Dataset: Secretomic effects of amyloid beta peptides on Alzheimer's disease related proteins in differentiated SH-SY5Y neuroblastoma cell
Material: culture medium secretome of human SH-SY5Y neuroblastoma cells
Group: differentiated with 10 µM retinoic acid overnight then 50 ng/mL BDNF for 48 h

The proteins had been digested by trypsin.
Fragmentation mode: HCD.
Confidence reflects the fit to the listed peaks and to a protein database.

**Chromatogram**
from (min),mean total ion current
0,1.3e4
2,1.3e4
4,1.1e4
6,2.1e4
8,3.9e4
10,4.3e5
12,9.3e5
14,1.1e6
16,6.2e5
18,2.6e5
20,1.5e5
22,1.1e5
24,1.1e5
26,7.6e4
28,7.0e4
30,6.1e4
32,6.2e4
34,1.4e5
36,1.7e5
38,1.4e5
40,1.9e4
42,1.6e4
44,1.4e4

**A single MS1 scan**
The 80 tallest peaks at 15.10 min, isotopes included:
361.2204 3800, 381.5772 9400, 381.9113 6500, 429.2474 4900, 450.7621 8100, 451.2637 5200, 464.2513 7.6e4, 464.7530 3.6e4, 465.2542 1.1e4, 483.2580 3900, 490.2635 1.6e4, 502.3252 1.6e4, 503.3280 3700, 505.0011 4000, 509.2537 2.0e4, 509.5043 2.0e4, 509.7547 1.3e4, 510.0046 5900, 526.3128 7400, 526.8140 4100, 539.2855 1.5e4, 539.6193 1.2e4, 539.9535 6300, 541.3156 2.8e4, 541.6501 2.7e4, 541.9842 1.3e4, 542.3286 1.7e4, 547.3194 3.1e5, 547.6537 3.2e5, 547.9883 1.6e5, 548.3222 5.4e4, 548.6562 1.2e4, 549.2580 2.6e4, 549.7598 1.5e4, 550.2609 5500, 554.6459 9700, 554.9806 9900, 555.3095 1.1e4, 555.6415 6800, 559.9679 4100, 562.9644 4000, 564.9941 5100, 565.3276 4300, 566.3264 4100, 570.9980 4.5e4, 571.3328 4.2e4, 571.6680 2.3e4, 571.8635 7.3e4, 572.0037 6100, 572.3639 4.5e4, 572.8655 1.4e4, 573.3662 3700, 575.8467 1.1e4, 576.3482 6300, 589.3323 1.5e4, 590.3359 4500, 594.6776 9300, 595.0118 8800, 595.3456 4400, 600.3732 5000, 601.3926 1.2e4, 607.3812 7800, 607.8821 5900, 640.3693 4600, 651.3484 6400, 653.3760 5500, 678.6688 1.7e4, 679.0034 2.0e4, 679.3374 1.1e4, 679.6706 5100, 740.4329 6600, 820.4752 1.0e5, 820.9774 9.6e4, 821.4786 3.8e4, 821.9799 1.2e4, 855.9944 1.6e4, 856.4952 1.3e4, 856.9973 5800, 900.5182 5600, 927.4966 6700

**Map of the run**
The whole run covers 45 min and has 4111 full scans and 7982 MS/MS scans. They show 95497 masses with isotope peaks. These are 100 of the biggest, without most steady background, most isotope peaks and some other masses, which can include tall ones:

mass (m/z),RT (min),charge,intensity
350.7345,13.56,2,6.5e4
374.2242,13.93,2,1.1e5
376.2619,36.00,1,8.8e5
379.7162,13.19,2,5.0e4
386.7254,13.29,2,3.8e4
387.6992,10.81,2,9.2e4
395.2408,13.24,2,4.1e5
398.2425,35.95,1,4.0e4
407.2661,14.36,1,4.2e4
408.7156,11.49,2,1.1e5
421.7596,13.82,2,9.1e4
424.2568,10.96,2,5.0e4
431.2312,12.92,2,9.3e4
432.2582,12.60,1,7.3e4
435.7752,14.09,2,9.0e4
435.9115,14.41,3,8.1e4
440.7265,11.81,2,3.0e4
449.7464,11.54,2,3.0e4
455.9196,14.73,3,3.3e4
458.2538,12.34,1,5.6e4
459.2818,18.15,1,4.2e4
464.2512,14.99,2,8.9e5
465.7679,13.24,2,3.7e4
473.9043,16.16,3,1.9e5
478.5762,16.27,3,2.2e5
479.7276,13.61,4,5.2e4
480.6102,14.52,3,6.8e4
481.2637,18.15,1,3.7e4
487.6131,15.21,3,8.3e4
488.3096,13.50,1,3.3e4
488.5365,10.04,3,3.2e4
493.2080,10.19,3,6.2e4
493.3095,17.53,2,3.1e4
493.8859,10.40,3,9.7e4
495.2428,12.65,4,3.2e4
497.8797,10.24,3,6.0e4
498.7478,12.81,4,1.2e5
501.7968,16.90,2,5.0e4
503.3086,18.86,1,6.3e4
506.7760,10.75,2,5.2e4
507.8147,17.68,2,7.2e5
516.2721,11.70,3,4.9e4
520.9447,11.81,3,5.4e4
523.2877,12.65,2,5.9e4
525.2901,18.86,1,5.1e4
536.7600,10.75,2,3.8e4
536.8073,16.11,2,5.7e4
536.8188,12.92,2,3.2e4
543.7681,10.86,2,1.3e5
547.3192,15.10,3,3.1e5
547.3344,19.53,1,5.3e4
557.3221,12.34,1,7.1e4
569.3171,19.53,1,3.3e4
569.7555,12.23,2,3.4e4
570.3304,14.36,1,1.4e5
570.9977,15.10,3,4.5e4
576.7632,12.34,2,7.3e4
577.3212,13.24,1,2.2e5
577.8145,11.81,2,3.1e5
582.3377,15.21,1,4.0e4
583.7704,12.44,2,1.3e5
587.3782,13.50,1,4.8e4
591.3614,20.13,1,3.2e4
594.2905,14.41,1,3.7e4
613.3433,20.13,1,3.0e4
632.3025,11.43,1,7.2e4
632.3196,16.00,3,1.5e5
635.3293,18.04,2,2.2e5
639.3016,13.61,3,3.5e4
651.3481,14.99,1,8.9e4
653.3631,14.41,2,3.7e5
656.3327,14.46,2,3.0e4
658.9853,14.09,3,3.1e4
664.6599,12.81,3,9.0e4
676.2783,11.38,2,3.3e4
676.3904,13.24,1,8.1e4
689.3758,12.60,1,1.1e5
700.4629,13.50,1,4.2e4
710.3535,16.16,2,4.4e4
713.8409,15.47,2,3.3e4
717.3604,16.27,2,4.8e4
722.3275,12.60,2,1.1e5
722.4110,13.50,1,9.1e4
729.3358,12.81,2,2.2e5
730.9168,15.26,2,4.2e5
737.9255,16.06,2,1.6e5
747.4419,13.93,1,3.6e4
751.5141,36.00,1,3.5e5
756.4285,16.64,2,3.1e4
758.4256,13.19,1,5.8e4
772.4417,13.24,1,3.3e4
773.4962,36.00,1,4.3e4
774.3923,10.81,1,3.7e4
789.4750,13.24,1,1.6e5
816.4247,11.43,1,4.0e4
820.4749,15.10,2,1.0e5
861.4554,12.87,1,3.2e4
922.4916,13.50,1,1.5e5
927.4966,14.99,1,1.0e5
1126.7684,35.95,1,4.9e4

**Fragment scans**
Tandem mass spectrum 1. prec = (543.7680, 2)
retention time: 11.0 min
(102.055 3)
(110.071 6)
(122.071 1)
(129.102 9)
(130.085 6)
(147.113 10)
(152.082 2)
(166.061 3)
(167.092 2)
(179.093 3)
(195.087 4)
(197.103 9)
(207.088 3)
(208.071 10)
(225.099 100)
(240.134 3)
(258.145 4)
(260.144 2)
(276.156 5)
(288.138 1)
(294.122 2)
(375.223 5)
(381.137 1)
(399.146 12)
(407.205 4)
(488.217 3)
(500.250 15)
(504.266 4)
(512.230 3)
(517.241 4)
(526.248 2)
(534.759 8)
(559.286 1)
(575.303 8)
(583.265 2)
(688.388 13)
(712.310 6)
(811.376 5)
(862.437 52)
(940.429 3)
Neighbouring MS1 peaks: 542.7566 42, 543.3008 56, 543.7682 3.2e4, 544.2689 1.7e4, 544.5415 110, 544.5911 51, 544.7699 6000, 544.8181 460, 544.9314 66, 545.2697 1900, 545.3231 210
Interpreted peaks: 147.113: y1, 276.156: y2, 375.223: y3, 504.266: y4, 575.303: y5, 688.388: y6, 862.437: y7, 500.250: y8 2+, 225.099: b2, 399.146: b3, 512.230: b4, 583.265: b5, 712.310: b6, 811.376: b7, 940.429: b8, 129.102: y1-H2O, 130.085: y1-NH3, 258.145: y2-H2O, 207.088: b2-H2O, 381.137: b3-H2O, 197.103: a2, 534.759: prec-H2O 2+, 260.144: int(C[Propionamide]I-CO), 288.138: int(C[Propionamide]I), 488.217: int(C[Propionamide]IAE), 102.055: E immonium, 110.071: H immonium
Peptide candidates:
1) SHC[Propionamide]IAEVEK (strong)

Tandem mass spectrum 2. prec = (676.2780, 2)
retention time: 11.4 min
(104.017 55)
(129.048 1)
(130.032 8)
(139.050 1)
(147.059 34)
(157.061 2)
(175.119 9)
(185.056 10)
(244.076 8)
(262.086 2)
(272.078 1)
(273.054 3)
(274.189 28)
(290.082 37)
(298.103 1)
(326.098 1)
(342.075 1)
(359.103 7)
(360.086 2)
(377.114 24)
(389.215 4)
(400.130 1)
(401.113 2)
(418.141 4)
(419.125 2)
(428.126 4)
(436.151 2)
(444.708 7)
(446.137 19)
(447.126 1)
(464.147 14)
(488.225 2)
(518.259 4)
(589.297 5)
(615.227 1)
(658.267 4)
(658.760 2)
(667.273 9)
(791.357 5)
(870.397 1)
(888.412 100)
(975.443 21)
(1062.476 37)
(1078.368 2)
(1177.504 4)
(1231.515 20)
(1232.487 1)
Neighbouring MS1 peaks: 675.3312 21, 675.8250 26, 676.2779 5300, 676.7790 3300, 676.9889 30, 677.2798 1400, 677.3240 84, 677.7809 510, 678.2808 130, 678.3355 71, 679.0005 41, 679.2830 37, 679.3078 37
Interpreted peaks: 175.119: y1, 274.189: y2, 389.215: y3, 518.259: y4, 589.297: y5, 791.357: y7, 888.412: y8, 444.708: y8 2+, 975.443: y9, 488.225: y9 2+, 1062.476: y10, 1177.504: y11, 290.082: b2, 377.114: b3, 464.147: b4, 1078.368: b10, 870.397: y8-H2O, 359.103: b3-H2O, 446.137: b4-H2O, 147.059: a1, 262.086: a2, 436.151: a4, 667.273: prec-H2O 2+, 615.227: int(PDSAED)
Peptide candidates:
1) C[Propionamide]DSSPDSAEDVR (strong)

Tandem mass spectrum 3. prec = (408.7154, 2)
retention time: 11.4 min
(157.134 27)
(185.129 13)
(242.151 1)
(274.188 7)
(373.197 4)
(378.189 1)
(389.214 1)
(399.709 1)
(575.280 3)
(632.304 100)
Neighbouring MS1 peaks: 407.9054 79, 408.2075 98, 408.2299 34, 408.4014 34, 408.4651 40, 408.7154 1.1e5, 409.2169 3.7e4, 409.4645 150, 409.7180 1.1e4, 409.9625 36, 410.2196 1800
Interpreted peaks: 274.188: y2, 389.214: y3, 575.280: y5, 632.304: y6, 373.197: y7 2+, 185.129: b2, 242.151: b3, 157.134: a2, 399.709: prec-H2O 2+
Peptide candidates:
1) ALGGEDVR (very strong)

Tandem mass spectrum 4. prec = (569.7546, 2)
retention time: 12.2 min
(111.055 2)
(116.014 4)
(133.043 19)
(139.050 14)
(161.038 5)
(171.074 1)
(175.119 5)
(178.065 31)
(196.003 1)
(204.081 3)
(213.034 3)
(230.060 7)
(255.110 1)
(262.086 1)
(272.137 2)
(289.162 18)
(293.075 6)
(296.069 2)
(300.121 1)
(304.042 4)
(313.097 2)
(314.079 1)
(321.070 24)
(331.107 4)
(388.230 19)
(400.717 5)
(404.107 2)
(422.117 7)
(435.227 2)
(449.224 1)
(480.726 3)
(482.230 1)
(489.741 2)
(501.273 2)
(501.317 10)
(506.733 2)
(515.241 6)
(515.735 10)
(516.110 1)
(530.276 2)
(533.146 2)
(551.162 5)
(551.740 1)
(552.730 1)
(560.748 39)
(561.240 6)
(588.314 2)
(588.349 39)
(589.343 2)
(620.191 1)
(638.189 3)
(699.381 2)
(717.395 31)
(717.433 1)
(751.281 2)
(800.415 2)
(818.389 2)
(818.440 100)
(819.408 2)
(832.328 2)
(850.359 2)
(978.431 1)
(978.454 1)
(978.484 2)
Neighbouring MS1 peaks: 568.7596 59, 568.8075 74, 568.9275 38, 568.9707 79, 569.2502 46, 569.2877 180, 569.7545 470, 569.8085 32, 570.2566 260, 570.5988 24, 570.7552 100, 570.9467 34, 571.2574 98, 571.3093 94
Interpreted peaks: 175.119: y1, 289.162: y2, 388.230: y3, 501.317: y4, 588.349: y5, 717.395: y6, 818.440: y7, 978.454: y8, 489.741: y8 2+, 321.070: b2, 422.117: b3, 551.162: b4, 638.189: b5, 751.281: b6, 850.359: b7, 272.137: y2-NH3, 699.381: y6-H2O, 800.415: y7-H2O, 400.717: y7-H2O 2+, 480.726: y8-H2O 2+, 404.107: b3-H2O, 533.146: b4-H2O, 620.191: b5-H2O, 832.328: b7-H2O, 133.043: a1, 293.075: a2, 560.748: prec-H2O 2+, 561.240: prec-NH3 2+, 262.086: int(C[Carbamidomethyl]T)
Peptide candidates:
1) C[Carbamidomethyl]C[Carbamidomethyl]TESLVNR (very strong)

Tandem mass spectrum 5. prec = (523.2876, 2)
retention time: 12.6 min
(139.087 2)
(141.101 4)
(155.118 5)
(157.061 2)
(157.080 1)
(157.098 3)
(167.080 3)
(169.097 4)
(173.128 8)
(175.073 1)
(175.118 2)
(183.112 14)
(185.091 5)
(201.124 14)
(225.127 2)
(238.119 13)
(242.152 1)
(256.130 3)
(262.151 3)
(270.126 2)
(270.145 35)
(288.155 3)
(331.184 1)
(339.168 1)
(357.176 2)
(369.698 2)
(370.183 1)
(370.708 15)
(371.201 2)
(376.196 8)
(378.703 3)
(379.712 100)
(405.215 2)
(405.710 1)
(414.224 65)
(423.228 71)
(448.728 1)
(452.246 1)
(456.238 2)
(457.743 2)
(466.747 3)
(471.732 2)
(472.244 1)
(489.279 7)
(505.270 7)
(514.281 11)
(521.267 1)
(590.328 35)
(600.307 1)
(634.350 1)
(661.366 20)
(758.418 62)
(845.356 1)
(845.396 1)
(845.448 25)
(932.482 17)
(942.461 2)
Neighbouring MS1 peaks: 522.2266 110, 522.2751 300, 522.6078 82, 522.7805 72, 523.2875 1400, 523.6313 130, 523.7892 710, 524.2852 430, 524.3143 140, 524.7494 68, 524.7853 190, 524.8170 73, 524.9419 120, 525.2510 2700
Interpreted peaks: 175.118: y1, 262.151: y2, 376.196: y3, 489.279: y4, 590.328: y5, 661.366: y6, 331.184: y6 2+, 758.418: y7, 379.712: y7 2+, 845.448: y8, 423.228: y8 2+, 932.482: y9, 466.747: y9 2+, 201.124: b2, 288.155: b3, 456.238: b5, 472.244: y4-NH3, 370.708: y7-H2O 2+, 371.201: y7-NH3 2+, 414.224: y8-H2O 2+, 457.743: y9-H2O 2+, 183.112: b2-H2O, 270.145: b3-H2O, 173.128: a2, 514.281: prec-H2O 2+, 141.101: int(PA-CO), 157.061: int(SS-H2O), 157.098: int(SP-CO), 167.080: int(SP-H2O), 169.097: int(PA), 175.073: int(SS), 185.091: int(SP), 238.119: int(SPA-H2O), 256.130: int(SPA), 357.176: int(SPAT)
Peptide candidates:
1) LSSPATLNSR (very strong)

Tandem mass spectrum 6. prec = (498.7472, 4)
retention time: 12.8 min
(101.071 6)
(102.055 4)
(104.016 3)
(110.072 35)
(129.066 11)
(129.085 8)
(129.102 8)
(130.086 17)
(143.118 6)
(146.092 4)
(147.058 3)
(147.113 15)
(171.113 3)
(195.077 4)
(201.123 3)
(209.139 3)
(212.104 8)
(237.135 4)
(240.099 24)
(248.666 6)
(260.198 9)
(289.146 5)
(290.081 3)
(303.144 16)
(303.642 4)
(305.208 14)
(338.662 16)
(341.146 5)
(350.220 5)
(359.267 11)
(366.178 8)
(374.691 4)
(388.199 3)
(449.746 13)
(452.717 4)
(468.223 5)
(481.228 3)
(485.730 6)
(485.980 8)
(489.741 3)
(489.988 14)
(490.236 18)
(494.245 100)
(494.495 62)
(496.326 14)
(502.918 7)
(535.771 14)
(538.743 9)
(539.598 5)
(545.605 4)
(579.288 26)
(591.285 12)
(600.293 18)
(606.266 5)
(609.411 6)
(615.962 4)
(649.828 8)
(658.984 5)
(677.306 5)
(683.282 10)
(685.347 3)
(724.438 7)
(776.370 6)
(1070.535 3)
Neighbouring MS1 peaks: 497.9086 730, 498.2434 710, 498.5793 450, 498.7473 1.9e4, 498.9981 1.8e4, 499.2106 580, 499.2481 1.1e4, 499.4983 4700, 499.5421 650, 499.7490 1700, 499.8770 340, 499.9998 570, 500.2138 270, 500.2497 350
Interpreted peaks: 147.113: y1, 260.198: y2, 359.267: y3, 496.326: y4, 248.666: y4 2+, 609.411: y5, 305.208: y5 2+, 724.438: y6, 449.746: y7 2+, 1070.535: y9, 535.771: y9 2+, 600.293: y10 2+, 649.828: y11 2+, 685.347: y12 2+, 502.918: y13 3+, 545.605: y14 3+, 579.288: y15 3+, 490.236: b9 2+, 615.962: b16 3+, 129.102: y1-H2O, 130.086: y1-NH3, 591.285: y10-H2O 2+, 240.099: b2-NH3, 341.146: b3-NH3, 468.223: b4-H2O, 606.266: b5-NH3, 303.144: b5-H2O 2+, 677.306: b6-NH3, 338.662: b6-H2O 2+, 776.370: b7-NH3, 388.199: b7-H2O 2+, 452.717: b8-H2O 2+, 481.228: b9-H2O 2+, 538.743: b10-H2O 2+, 683.282: b12-H2O 2+, 101.071: a1, 494.245: prec-H2O 4+, 494.495: prec-NH3 4+, 143.118: int(AV-CO), 171.113: int(AV), 209.139: int(HV-CO), 237.135: int(HV), 290.081: int(DC[Propionamide]), 350.220: int(IHV), 366.178: int(DIH), 102.055: E immonium, 110.072: H immonium
Peptide candidates:
1) QQTQHAVEGDC[Propionamide]DIHVLK (strong)

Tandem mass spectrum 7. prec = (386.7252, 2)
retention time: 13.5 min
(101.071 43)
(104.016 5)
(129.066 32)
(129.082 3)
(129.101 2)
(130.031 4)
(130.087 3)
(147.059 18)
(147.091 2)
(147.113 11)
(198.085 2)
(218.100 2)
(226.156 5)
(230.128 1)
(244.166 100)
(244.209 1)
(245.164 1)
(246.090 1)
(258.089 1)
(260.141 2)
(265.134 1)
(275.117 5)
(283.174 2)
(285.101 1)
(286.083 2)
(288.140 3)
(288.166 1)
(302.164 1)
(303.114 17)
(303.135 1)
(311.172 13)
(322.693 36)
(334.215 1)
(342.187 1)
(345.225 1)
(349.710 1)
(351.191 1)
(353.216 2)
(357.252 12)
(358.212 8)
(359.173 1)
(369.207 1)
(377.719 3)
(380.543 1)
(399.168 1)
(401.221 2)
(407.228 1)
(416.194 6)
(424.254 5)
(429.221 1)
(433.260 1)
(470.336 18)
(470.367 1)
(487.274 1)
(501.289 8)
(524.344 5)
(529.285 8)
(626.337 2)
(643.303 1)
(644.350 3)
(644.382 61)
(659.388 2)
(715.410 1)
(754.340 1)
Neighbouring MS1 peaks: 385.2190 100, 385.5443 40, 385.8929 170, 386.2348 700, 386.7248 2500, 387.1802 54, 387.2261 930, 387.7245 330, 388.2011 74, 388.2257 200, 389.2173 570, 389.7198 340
Interpreted peaks: 147.113: y1, 244.166: y2, 357.252: y3, 470.336: y4, 303.114: b3, 416.194: b4, 529.285: b5, 626.337: b6, 130.087: y1-NH3, 226.156: y2-H2O, 285.101: b3-H2O, 275.117: a3, 501.289: a5, 377.719: prec-H2O 2+
Peptide candidates:
1) AAC[Carbamidomethyl]LLPK (strong)

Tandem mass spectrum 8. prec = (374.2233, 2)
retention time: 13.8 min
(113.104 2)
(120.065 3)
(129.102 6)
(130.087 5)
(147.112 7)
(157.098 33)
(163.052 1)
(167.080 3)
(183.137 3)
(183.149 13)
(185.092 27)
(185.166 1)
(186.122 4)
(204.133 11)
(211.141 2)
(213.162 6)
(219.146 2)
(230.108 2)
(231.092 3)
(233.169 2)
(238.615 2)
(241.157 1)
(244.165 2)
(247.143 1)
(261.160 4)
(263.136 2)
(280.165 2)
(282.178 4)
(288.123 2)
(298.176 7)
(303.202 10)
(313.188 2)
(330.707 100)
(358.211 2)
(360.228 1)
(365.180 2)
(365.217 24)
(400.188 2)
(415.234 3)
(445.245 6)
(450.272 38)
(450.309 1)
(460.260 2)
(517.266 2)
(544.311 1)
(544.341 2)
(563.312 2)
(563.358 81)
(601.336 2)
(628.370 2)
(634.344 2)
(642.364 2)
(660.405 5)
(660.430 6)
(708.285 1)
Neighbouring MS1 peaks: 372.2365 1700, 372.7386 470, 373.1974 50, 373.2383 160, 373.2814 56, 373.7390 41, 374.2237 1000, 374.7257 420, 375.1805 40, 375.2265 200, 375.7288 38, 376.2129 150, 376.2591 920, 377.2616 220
Interpreted peaks: 147.112: y1, 204.133: y2, 303.202: y3, 450.272: y4, 563.358: y5, 282.178: y5 2+, 660.405: y6, 330.707: y6 2+, 185.092: b2, 298.176: b3, 445.245: b4, 544.311: b5, 601.336: b6, 129.102: y1-H2O, 130.087: y1-NH3, 186.122: y2-H2O, 167.080: b2-H2O, 280.165: b3-H2O, 157.098: a2, 365.217: prec-H2O 2+, 247.143: int(FV), 261.160: int(LF), 358.211: int(PLF), 360.228: int(LFV)
Peptide candidates:
1) SPLFVGK (very strong)

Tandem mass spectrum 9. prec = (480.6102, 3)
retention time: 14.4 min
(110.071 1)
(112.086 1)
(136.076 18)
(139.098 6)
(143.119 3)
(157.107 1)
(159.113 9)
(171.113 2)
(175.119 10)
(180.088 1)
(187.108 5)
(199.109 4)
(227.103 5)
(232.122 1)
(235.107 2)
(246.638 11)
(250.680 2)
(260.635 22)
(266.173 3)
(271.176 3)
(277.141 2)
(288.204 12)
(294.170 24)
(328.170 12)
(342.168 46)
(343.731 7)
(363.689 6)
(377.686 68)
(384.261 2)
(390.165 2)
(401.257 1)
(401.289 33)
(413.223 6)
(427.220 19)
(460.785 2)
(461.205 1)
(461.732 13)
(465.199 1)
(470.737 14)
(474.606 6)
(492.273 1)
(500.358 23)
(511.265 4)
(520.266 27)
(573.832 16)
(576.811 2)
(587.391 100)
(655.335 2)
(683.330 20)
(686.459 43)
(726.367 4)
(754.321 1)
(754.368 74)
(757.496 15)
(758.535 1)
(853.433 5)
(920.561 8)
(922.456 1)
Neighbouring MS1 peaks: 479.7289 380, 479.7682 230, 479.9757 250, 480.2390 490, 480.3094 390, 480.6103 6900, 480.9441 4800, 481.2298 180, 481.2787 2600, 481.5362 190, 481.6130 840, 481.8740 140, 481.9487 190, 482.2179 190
Interpreted peaks: 175.119: y1, 288.204: y2, 401.289: y3, 500.358: y4, 250.680: y4 2+, 587.391: y5, 686.459: y6, 343.731: y6 2+, 757.496: y7, 920.561: y8, 460.785: y8 2+, 573.832: y10 2+, 294.170: b2, 520.266: b4, 260.635: b4 2+, 683.330: b5, 342.168: b5 2+, 754.368: b6, 377.686: b6 2+, 853.433: b7, 427.220: b7 2+, 470.737: b8 2+, 576.811: b10 2+, 157.107: y1-H2O, 271.176: y2-NH3, 384.261: y3-NH3, 277.141: b2-NH3, 187.108: b3-H2O 2+, 922.456: b8-H2O, 461.732: b8-H2O 2+, 511.265: b9-H2O 2+, 266.173: a2, 492.273: a4, 655.335: a5, 726.367: a6, 474.606: prec-H2O 3+, 143.119: int(AV-CO), 171.113: int(AV), 199.109: int(PE-CO), 227.103: int(PE), 235.107: int(YA), 390.165: int(PEY), 461.205: int(PEYA), 110.071: H immonium, 112.086: R-NH3 immonium, 136.076: Y immonium
Peptide candidates:
1) RHPEYAVSVLLR (very strong)

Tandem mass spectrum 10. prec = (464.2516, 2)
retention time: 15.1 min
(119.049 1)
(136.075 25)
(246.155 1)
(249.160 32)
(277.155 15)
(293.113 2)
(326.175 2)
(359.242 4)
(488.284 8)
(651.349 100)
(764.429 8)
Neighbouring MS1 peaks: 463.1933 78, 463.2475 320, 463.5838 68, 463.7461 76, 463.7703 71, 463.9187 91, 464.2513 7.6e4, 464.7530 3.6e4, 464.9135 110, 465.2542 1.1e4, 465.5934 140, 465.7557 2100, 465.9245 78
Interpreted peaks: 246.155: y2, 359.242: y3, 488.284: y4, 651.349: y5, 326.175: y5 2+, 764.429: y6, 277.155: b2, 249.160: a2, 293.113: int(YE), 136.075: Y immonium
Peptide candidates:
1) YLYEIAR (weak)
2) YIYEIAR (weak)
The I/L forms fit the peaks equally well.

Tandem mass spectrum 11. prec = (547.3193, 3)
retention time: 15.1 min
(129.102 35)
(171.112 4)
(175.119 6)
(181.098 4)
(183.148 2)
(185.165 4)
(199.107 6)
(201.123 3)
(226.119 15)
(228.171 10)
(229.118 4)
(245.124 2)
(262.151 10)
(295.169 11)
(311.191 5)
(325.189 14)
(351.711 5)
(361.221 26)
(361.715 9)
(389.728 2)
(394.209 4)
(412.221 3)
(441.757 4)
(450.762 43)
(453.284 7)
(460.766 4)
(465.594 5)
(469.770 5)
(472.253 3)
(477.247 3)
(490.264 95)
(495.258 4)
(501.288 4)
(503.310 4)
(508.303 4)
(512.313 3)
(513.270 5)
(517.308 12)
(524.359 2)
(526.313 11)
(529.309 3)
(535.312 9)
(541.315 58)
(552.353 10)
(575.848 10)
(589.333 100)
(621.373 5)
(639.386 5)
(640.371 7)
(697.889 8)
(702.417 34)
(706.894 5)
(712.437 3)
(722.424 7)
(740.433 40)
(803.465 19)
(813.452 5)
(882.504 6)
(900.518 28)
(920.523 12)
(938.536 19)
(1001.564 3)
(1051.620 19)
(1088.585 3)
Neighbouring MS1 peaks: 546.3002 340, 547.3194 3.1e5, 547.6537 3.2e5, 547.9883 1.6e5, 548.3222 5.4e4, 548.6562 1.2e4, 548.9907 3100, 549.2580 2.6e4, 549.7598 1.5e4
Interpreted peaks: 175.119: y1, 262.151: y2, 361.221: y3, 490.264: y4, 589.333: y5, 295.169: y5 2+, 702.417: y6, 351.711: y6 2+, 803.465: y7, 900.518: y8, 450.762: y8 2+, 1001.564: y9, 501.288: y9 2+, 706.894: y13 2+, 228.171: b2, 453.284: b4, 552.353: b5, 639.386: b6, 740.433: b7, 938.536: b9, 469.770: b9 2+, 1051.620: b10, 526.313: b10 2+, 575.848: b11 2+, 640.371: b12 2+, 245.124: y2-NH3, 472.253: y4-H2O, 882.504: y8-H2O, 441.757: y8-H2O 2+, 697.889: y13-H2O 2+, 621.373: b6-H2O, 311.191: b6-H2O 2+, 722.424: b7-H2O, 361.715: b7-H2O 2+, 920.523: b9-H2O, 460.766: b9-H2O 2+, 517.308: b10-H2O 2+, 524.359: a5, 712.437: a7, 541.315: prec-H2O 3+, 171.112: int(TP-CO), 181.098: int(TP-H2O), 199.107: int(TP), 201.123: int(VE-CO), 226.119: int(PQ), 229.118: int(VE), 325.189: int(VPQ), 412.221: int(PQVS), 513.270: int(PQVST)
Peptide candidates:
1) KVPQVSTPTLVEVSR (very strong)

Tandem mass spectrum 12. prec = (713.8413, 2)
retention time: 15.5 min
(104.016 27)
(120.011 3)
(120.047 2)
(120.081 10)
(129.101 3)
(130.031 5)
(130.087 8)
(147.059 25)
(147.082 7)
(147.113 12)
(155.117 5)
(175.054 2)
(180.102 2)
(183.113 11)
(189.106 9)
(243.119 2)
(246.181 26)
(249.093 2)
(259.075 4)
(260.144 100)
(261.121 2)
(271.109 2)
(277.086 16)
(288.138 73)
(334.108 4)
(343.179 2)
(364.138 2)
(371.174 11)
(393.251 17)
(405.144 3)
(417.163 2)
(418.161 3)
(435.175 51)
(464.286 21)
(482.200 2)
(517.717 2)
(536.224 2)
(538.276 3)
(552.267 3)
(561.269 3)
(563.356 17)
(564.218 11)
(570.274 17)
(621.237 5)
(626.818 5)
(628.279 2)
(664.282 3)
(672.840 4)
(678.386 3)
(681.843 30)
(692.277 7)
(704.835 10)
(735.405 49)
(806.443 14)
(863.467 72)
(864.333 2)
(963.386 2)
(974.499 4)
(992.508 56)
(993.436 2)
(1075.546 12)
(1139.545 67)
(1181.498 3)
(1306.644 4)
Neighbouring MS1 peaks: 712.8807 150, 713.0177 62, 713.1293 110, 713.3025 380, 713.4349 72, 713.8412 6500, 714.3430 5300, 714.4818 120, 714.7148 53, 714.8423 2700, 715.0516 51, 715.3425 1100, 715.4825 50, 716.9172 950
Interpreted peaks: 147.113: y1, 246.181: y2, 393.251: y3, 464.286: y4, 563.356: y5, 678.386: y6, 735.405: y7, 806.443: y8, 863.467: y9, 992.508: y10, 1139.545: y11, 570.274: y11 2+, 626.818: y12 2+, 288.138: b2, 435.175: b3, 564.218: b4, 621.237: b5, 692.277: b6, 864.333: b8, 963.386: b9, 1181.498: b11, 129.101: y1-H2O, 130.087: y1-NH3, 974.499: y10-H2O, 1075.546: y11-CH4SO, 538.276: y11-CH4SO 2+, 561.269: y11-H2O 2+, 371.174: b3-CH4SO, 417.163: b3-H2O, 628.279: b6-CH4SO, 147.059: a1, 260.144: a2, 536.224: a4, 664.282: a6, 681.843: prec-CH4SO 2+, 704.835: prec-H2O 2+, 249.093: int(M[Oxidation]E-CO), 259.075: int(M[Oxidation]E-H2O), 277.086: int(M[Oxidation]E), 334.108: int(M[Oxidation]EG), 405.144: int(M[Oxidation]EGA), 120.081: F immonium
Peptide candidates:
1) C[Propionamide]LM[Oxidation]EGAGDVAFVK (strong)

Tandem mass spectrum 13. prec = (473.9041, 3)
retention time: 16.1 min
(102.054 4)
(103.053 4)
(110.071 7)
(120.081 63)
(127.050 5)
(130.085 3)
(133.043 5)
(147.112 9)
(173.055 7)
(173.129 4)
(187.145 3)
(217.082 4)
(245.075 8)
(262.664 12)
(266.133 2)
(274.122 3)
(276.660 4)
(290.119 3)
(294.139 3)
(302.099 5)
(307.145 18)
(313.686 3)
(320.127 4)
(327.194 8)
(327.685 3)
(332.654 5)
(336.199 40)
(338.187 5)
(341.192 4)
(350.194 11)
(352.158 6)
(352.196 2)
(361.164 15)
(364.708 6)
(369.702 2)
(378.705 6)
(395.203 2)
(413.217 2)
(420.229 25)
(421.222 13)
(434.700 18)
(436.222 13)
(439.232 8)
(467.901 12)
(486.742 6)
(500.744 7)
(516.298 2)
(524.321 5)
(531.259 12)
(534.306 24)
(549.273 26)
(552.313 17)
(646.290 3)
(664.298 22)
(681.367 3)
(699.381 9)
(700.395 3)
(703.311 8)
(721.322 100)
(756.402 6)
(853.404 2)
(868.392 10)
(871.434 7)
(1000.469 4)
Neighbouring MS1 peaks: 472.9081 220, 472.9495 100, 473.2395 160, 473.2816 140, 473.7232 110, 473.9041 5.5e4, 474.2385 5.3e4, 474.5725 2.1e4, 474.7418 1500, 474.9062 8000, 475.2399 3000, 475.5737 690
Interpreted peaks: 147.112: y1, 307.145: y2, 420.229: y3, 549.273: y4, 664.298: y5, 332.654: y5 2+, 721.322: y6, 361.164: y6 2+, 868.392: y7, 434.700: y7 2+, 338.187: b3, 439.232: b4, 552.313: b5, 276.660: b5 2+, 699.381: b6, 350.194: b6 2+, 756.402: b7, 378.705: b7 2+, 871.434: b8, 436.222: b8 2+, 1000.469: b9, 500.744: b9 2+, 130.085: y1-NH3, 290.119: y2-NH3, 531.259: y4-H2O, 266.133: y4-H2O 2+, 646.290: y5-H2O, 703.311: y6-H2O, 352.158: y6-H2O 2+, 421.222: b4-H2O, 534.306: b5-H2O, 681.367: b6-H2O, 341.192: b6-H2O 2+, 369.702: b7-H2O 2+, 173.129: a2, 524.321: a5, 467.901: prec-H2O 3+, 173.055: int(GD), 217.082: int(DE-CO), 245.075: int(DE), 274.122: int(LC[Carbamidomethyl]), 302.099: int(GDE), 320.127: int(FGD), 352.196: int(LHT), 102.054: E immonium, 110.071: H immonium, 120.081: F immonium, 133.043: C(cam) immonium
Peptide candidates:
1) SLHTLFGDELC[Carbamidomethyl]K (very strong)

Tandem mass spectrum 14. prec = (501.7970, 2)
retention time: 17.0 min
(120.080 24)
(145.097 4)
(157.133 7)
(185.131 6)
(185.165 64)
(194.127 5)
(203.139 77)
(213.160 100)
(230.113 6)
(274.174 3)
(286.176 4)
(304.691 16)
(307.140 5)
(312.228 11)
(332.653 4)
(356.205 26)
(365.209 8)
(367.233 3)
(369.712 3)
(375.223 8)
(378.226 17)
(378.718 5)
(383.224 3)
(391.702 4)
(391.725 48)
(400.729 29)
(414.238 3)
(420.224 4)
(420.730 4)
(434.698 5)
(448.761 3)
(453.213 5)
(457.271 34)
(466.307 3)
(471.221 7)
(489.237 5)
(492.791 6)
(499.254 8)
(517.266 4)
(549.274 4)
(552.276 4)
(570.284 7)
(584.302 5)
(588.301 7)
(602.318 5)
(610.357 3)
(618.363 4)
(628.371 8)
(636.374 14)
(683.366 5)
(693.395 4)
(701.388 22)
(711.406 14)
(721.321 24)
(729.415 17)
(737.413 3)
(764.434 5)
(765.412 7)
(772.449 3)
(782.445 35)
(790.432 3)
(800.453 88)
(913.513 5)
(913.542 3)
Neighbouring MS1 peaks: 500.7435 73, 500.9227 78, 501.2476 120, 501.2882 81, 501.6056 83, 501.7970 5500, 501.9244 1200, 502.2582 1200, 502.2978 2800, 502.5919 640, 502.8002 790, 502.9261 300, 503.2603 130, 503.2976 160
Interpreted peaks: 203.139: y2, 274.174: y3, 375.223: y4, 790.432: y8, 213.160: b2, 312.228: b3, 628.371: b6, 729.415: b7, 800.453: b8, 913.542: b9, 610.357: b6-H2O, 711.406: b7-H2O, 782.445: b8-H2O, 185.165: a2, 492.791: prec-H2O 2+, 230.113: int(TQ), 286.176: int(VVS), 414.238: int(QTAL)
Peptide candidates:
1) LVVSTQTALA (very strong)

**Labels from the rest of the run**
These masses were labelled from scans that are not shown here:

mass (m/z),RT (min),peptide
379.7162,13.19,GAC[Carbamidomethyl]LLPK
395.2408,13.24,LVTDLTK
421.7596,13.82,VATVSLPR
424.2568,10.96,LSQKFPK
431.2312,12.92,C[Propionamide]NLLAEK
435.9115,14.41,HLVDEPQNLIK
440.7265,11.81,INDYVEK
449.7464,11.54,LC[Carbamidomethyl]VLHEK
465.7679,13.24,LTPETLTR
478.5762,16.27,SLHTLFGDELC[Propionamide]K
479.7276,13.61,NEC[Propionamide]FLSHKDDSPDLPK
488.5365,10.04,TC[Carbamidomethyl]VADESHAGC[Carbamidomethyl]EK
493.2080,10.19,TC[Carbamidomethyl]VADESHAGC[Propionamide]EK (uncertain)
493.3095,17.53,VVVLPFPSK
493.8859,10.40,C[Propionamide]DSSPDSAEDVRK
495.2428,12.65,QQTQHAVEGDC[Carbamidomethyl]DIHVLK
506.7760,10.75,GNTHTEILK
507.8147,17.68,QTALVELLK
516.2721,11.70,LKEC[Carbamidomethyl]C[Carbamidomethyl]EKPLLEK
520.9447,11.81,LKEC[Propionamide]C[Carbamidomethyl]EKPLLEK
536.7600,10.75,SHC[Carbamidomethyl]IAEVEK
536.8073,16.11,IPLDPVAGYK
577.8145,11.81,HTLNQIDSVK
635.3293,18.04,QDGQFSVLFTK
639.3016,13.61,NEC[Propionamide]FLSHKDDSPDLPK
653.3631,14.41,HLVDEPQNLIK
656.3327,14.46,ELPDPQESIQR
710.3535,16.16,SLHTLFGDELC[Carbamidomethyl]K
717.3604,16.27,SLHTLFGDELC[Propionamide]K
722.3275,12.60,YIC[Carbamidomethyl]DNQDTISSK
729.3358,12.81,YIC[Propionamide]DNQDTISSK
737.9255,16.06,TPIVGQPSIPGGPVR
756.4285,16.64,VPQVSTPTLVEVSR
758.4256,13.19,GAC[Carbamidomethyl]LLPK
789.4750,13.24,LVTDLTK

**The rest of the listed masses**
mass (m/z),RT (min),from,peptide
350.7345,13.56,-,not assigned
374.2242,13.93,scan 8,SPLFVGK
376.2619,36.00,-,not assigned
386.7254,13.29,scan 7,AAC[Carbamidomethyl]LLPK
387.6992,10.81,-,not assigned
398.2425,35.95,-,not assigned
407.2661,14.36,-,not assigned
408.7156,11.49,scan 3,ALGGEDVR
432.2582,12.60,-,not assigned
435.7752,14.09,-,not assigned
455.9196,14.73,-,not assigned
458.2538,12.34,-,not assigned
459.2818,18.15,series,"likely a PEG-type polymer or detergent, in a series with steps of C2H4O"
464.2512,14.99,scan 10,YLYEIAR (I or L uncertain)
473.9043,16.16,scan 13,SLHTLFGDELC[Carbamidomethyl]K
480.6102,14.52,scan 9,RHPEYAVSVLLR
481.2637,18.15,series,"likely a PEG-type polymer or detergent, in a series with steps of C2H4O"
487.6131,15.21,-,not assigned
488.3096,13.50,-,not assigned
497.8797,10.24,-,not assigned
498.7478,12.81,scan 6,QQTQHAVEGDC[Propionamide]DIHVLK
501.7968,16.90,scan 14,LVVSTQTALA
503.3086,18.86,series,"likely a PEG-type polymer or detergent, in a series with steps of C2H4O"
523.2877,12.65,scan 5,LSSPATLNSR
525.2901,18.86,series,"likely a PEG-type polymer or detergent, in a series with steps of C2H4O"
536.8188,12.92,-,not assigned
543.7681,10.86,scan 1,SHC[Propionamide]IAEVEK
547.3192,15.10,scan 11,KVPQVSTPTLVEVSR
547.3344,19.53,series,"likely a PEG-type polymer or detergent, in a series with steps of C2H4O"
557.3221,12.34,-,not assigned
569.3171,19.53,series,"likely a PEG-type polymer or detergent, in a series with steps of C2H4O"
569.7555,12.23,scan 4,C[Carbamidomethyl]C[Carbamidomethyl]TESLVNR
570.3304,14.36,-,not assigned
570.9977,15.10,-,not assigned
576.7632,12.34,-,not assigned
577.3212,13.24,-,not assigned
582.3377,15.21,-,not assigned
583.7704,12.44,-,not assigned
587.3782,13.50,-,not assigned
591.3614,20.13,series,"likely a PEG-type polymer or detergent, in a series with steps of C2H4O"
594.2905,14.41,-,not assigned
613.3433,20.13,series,"likely a PEG-type polymer or detergent, in a series with steps of C2H4O"
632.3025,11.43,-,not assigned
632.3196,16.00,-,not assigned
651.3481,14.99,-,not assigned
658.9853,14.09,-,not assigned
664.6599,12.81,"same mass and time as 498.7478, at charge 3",QQTQHAVEGDC[Propionamide]DIHVLK
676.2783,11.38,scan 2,C[Propionamide]DSSPDSAEDVR
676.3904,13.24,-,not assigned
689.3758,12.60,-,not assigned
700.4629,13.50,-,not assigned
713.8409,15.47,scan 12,C[Propionamide]LM[Oxidation]EGAGDVAFVK
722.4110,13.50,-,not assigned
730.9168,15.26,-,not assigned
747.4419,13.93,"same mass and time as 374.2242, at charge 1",SPLFVGK
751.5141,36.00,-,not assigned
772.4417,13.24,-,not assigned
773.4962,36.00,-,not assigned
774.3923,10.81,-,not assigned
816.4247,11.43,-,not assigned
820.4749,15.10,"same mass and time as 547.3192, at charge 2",KVPQVSTPTLVEVSR
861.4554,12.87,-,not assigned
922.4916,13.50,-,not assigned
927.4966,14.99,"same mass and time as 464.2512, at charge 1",YLYEIAR (I or L uncertain)
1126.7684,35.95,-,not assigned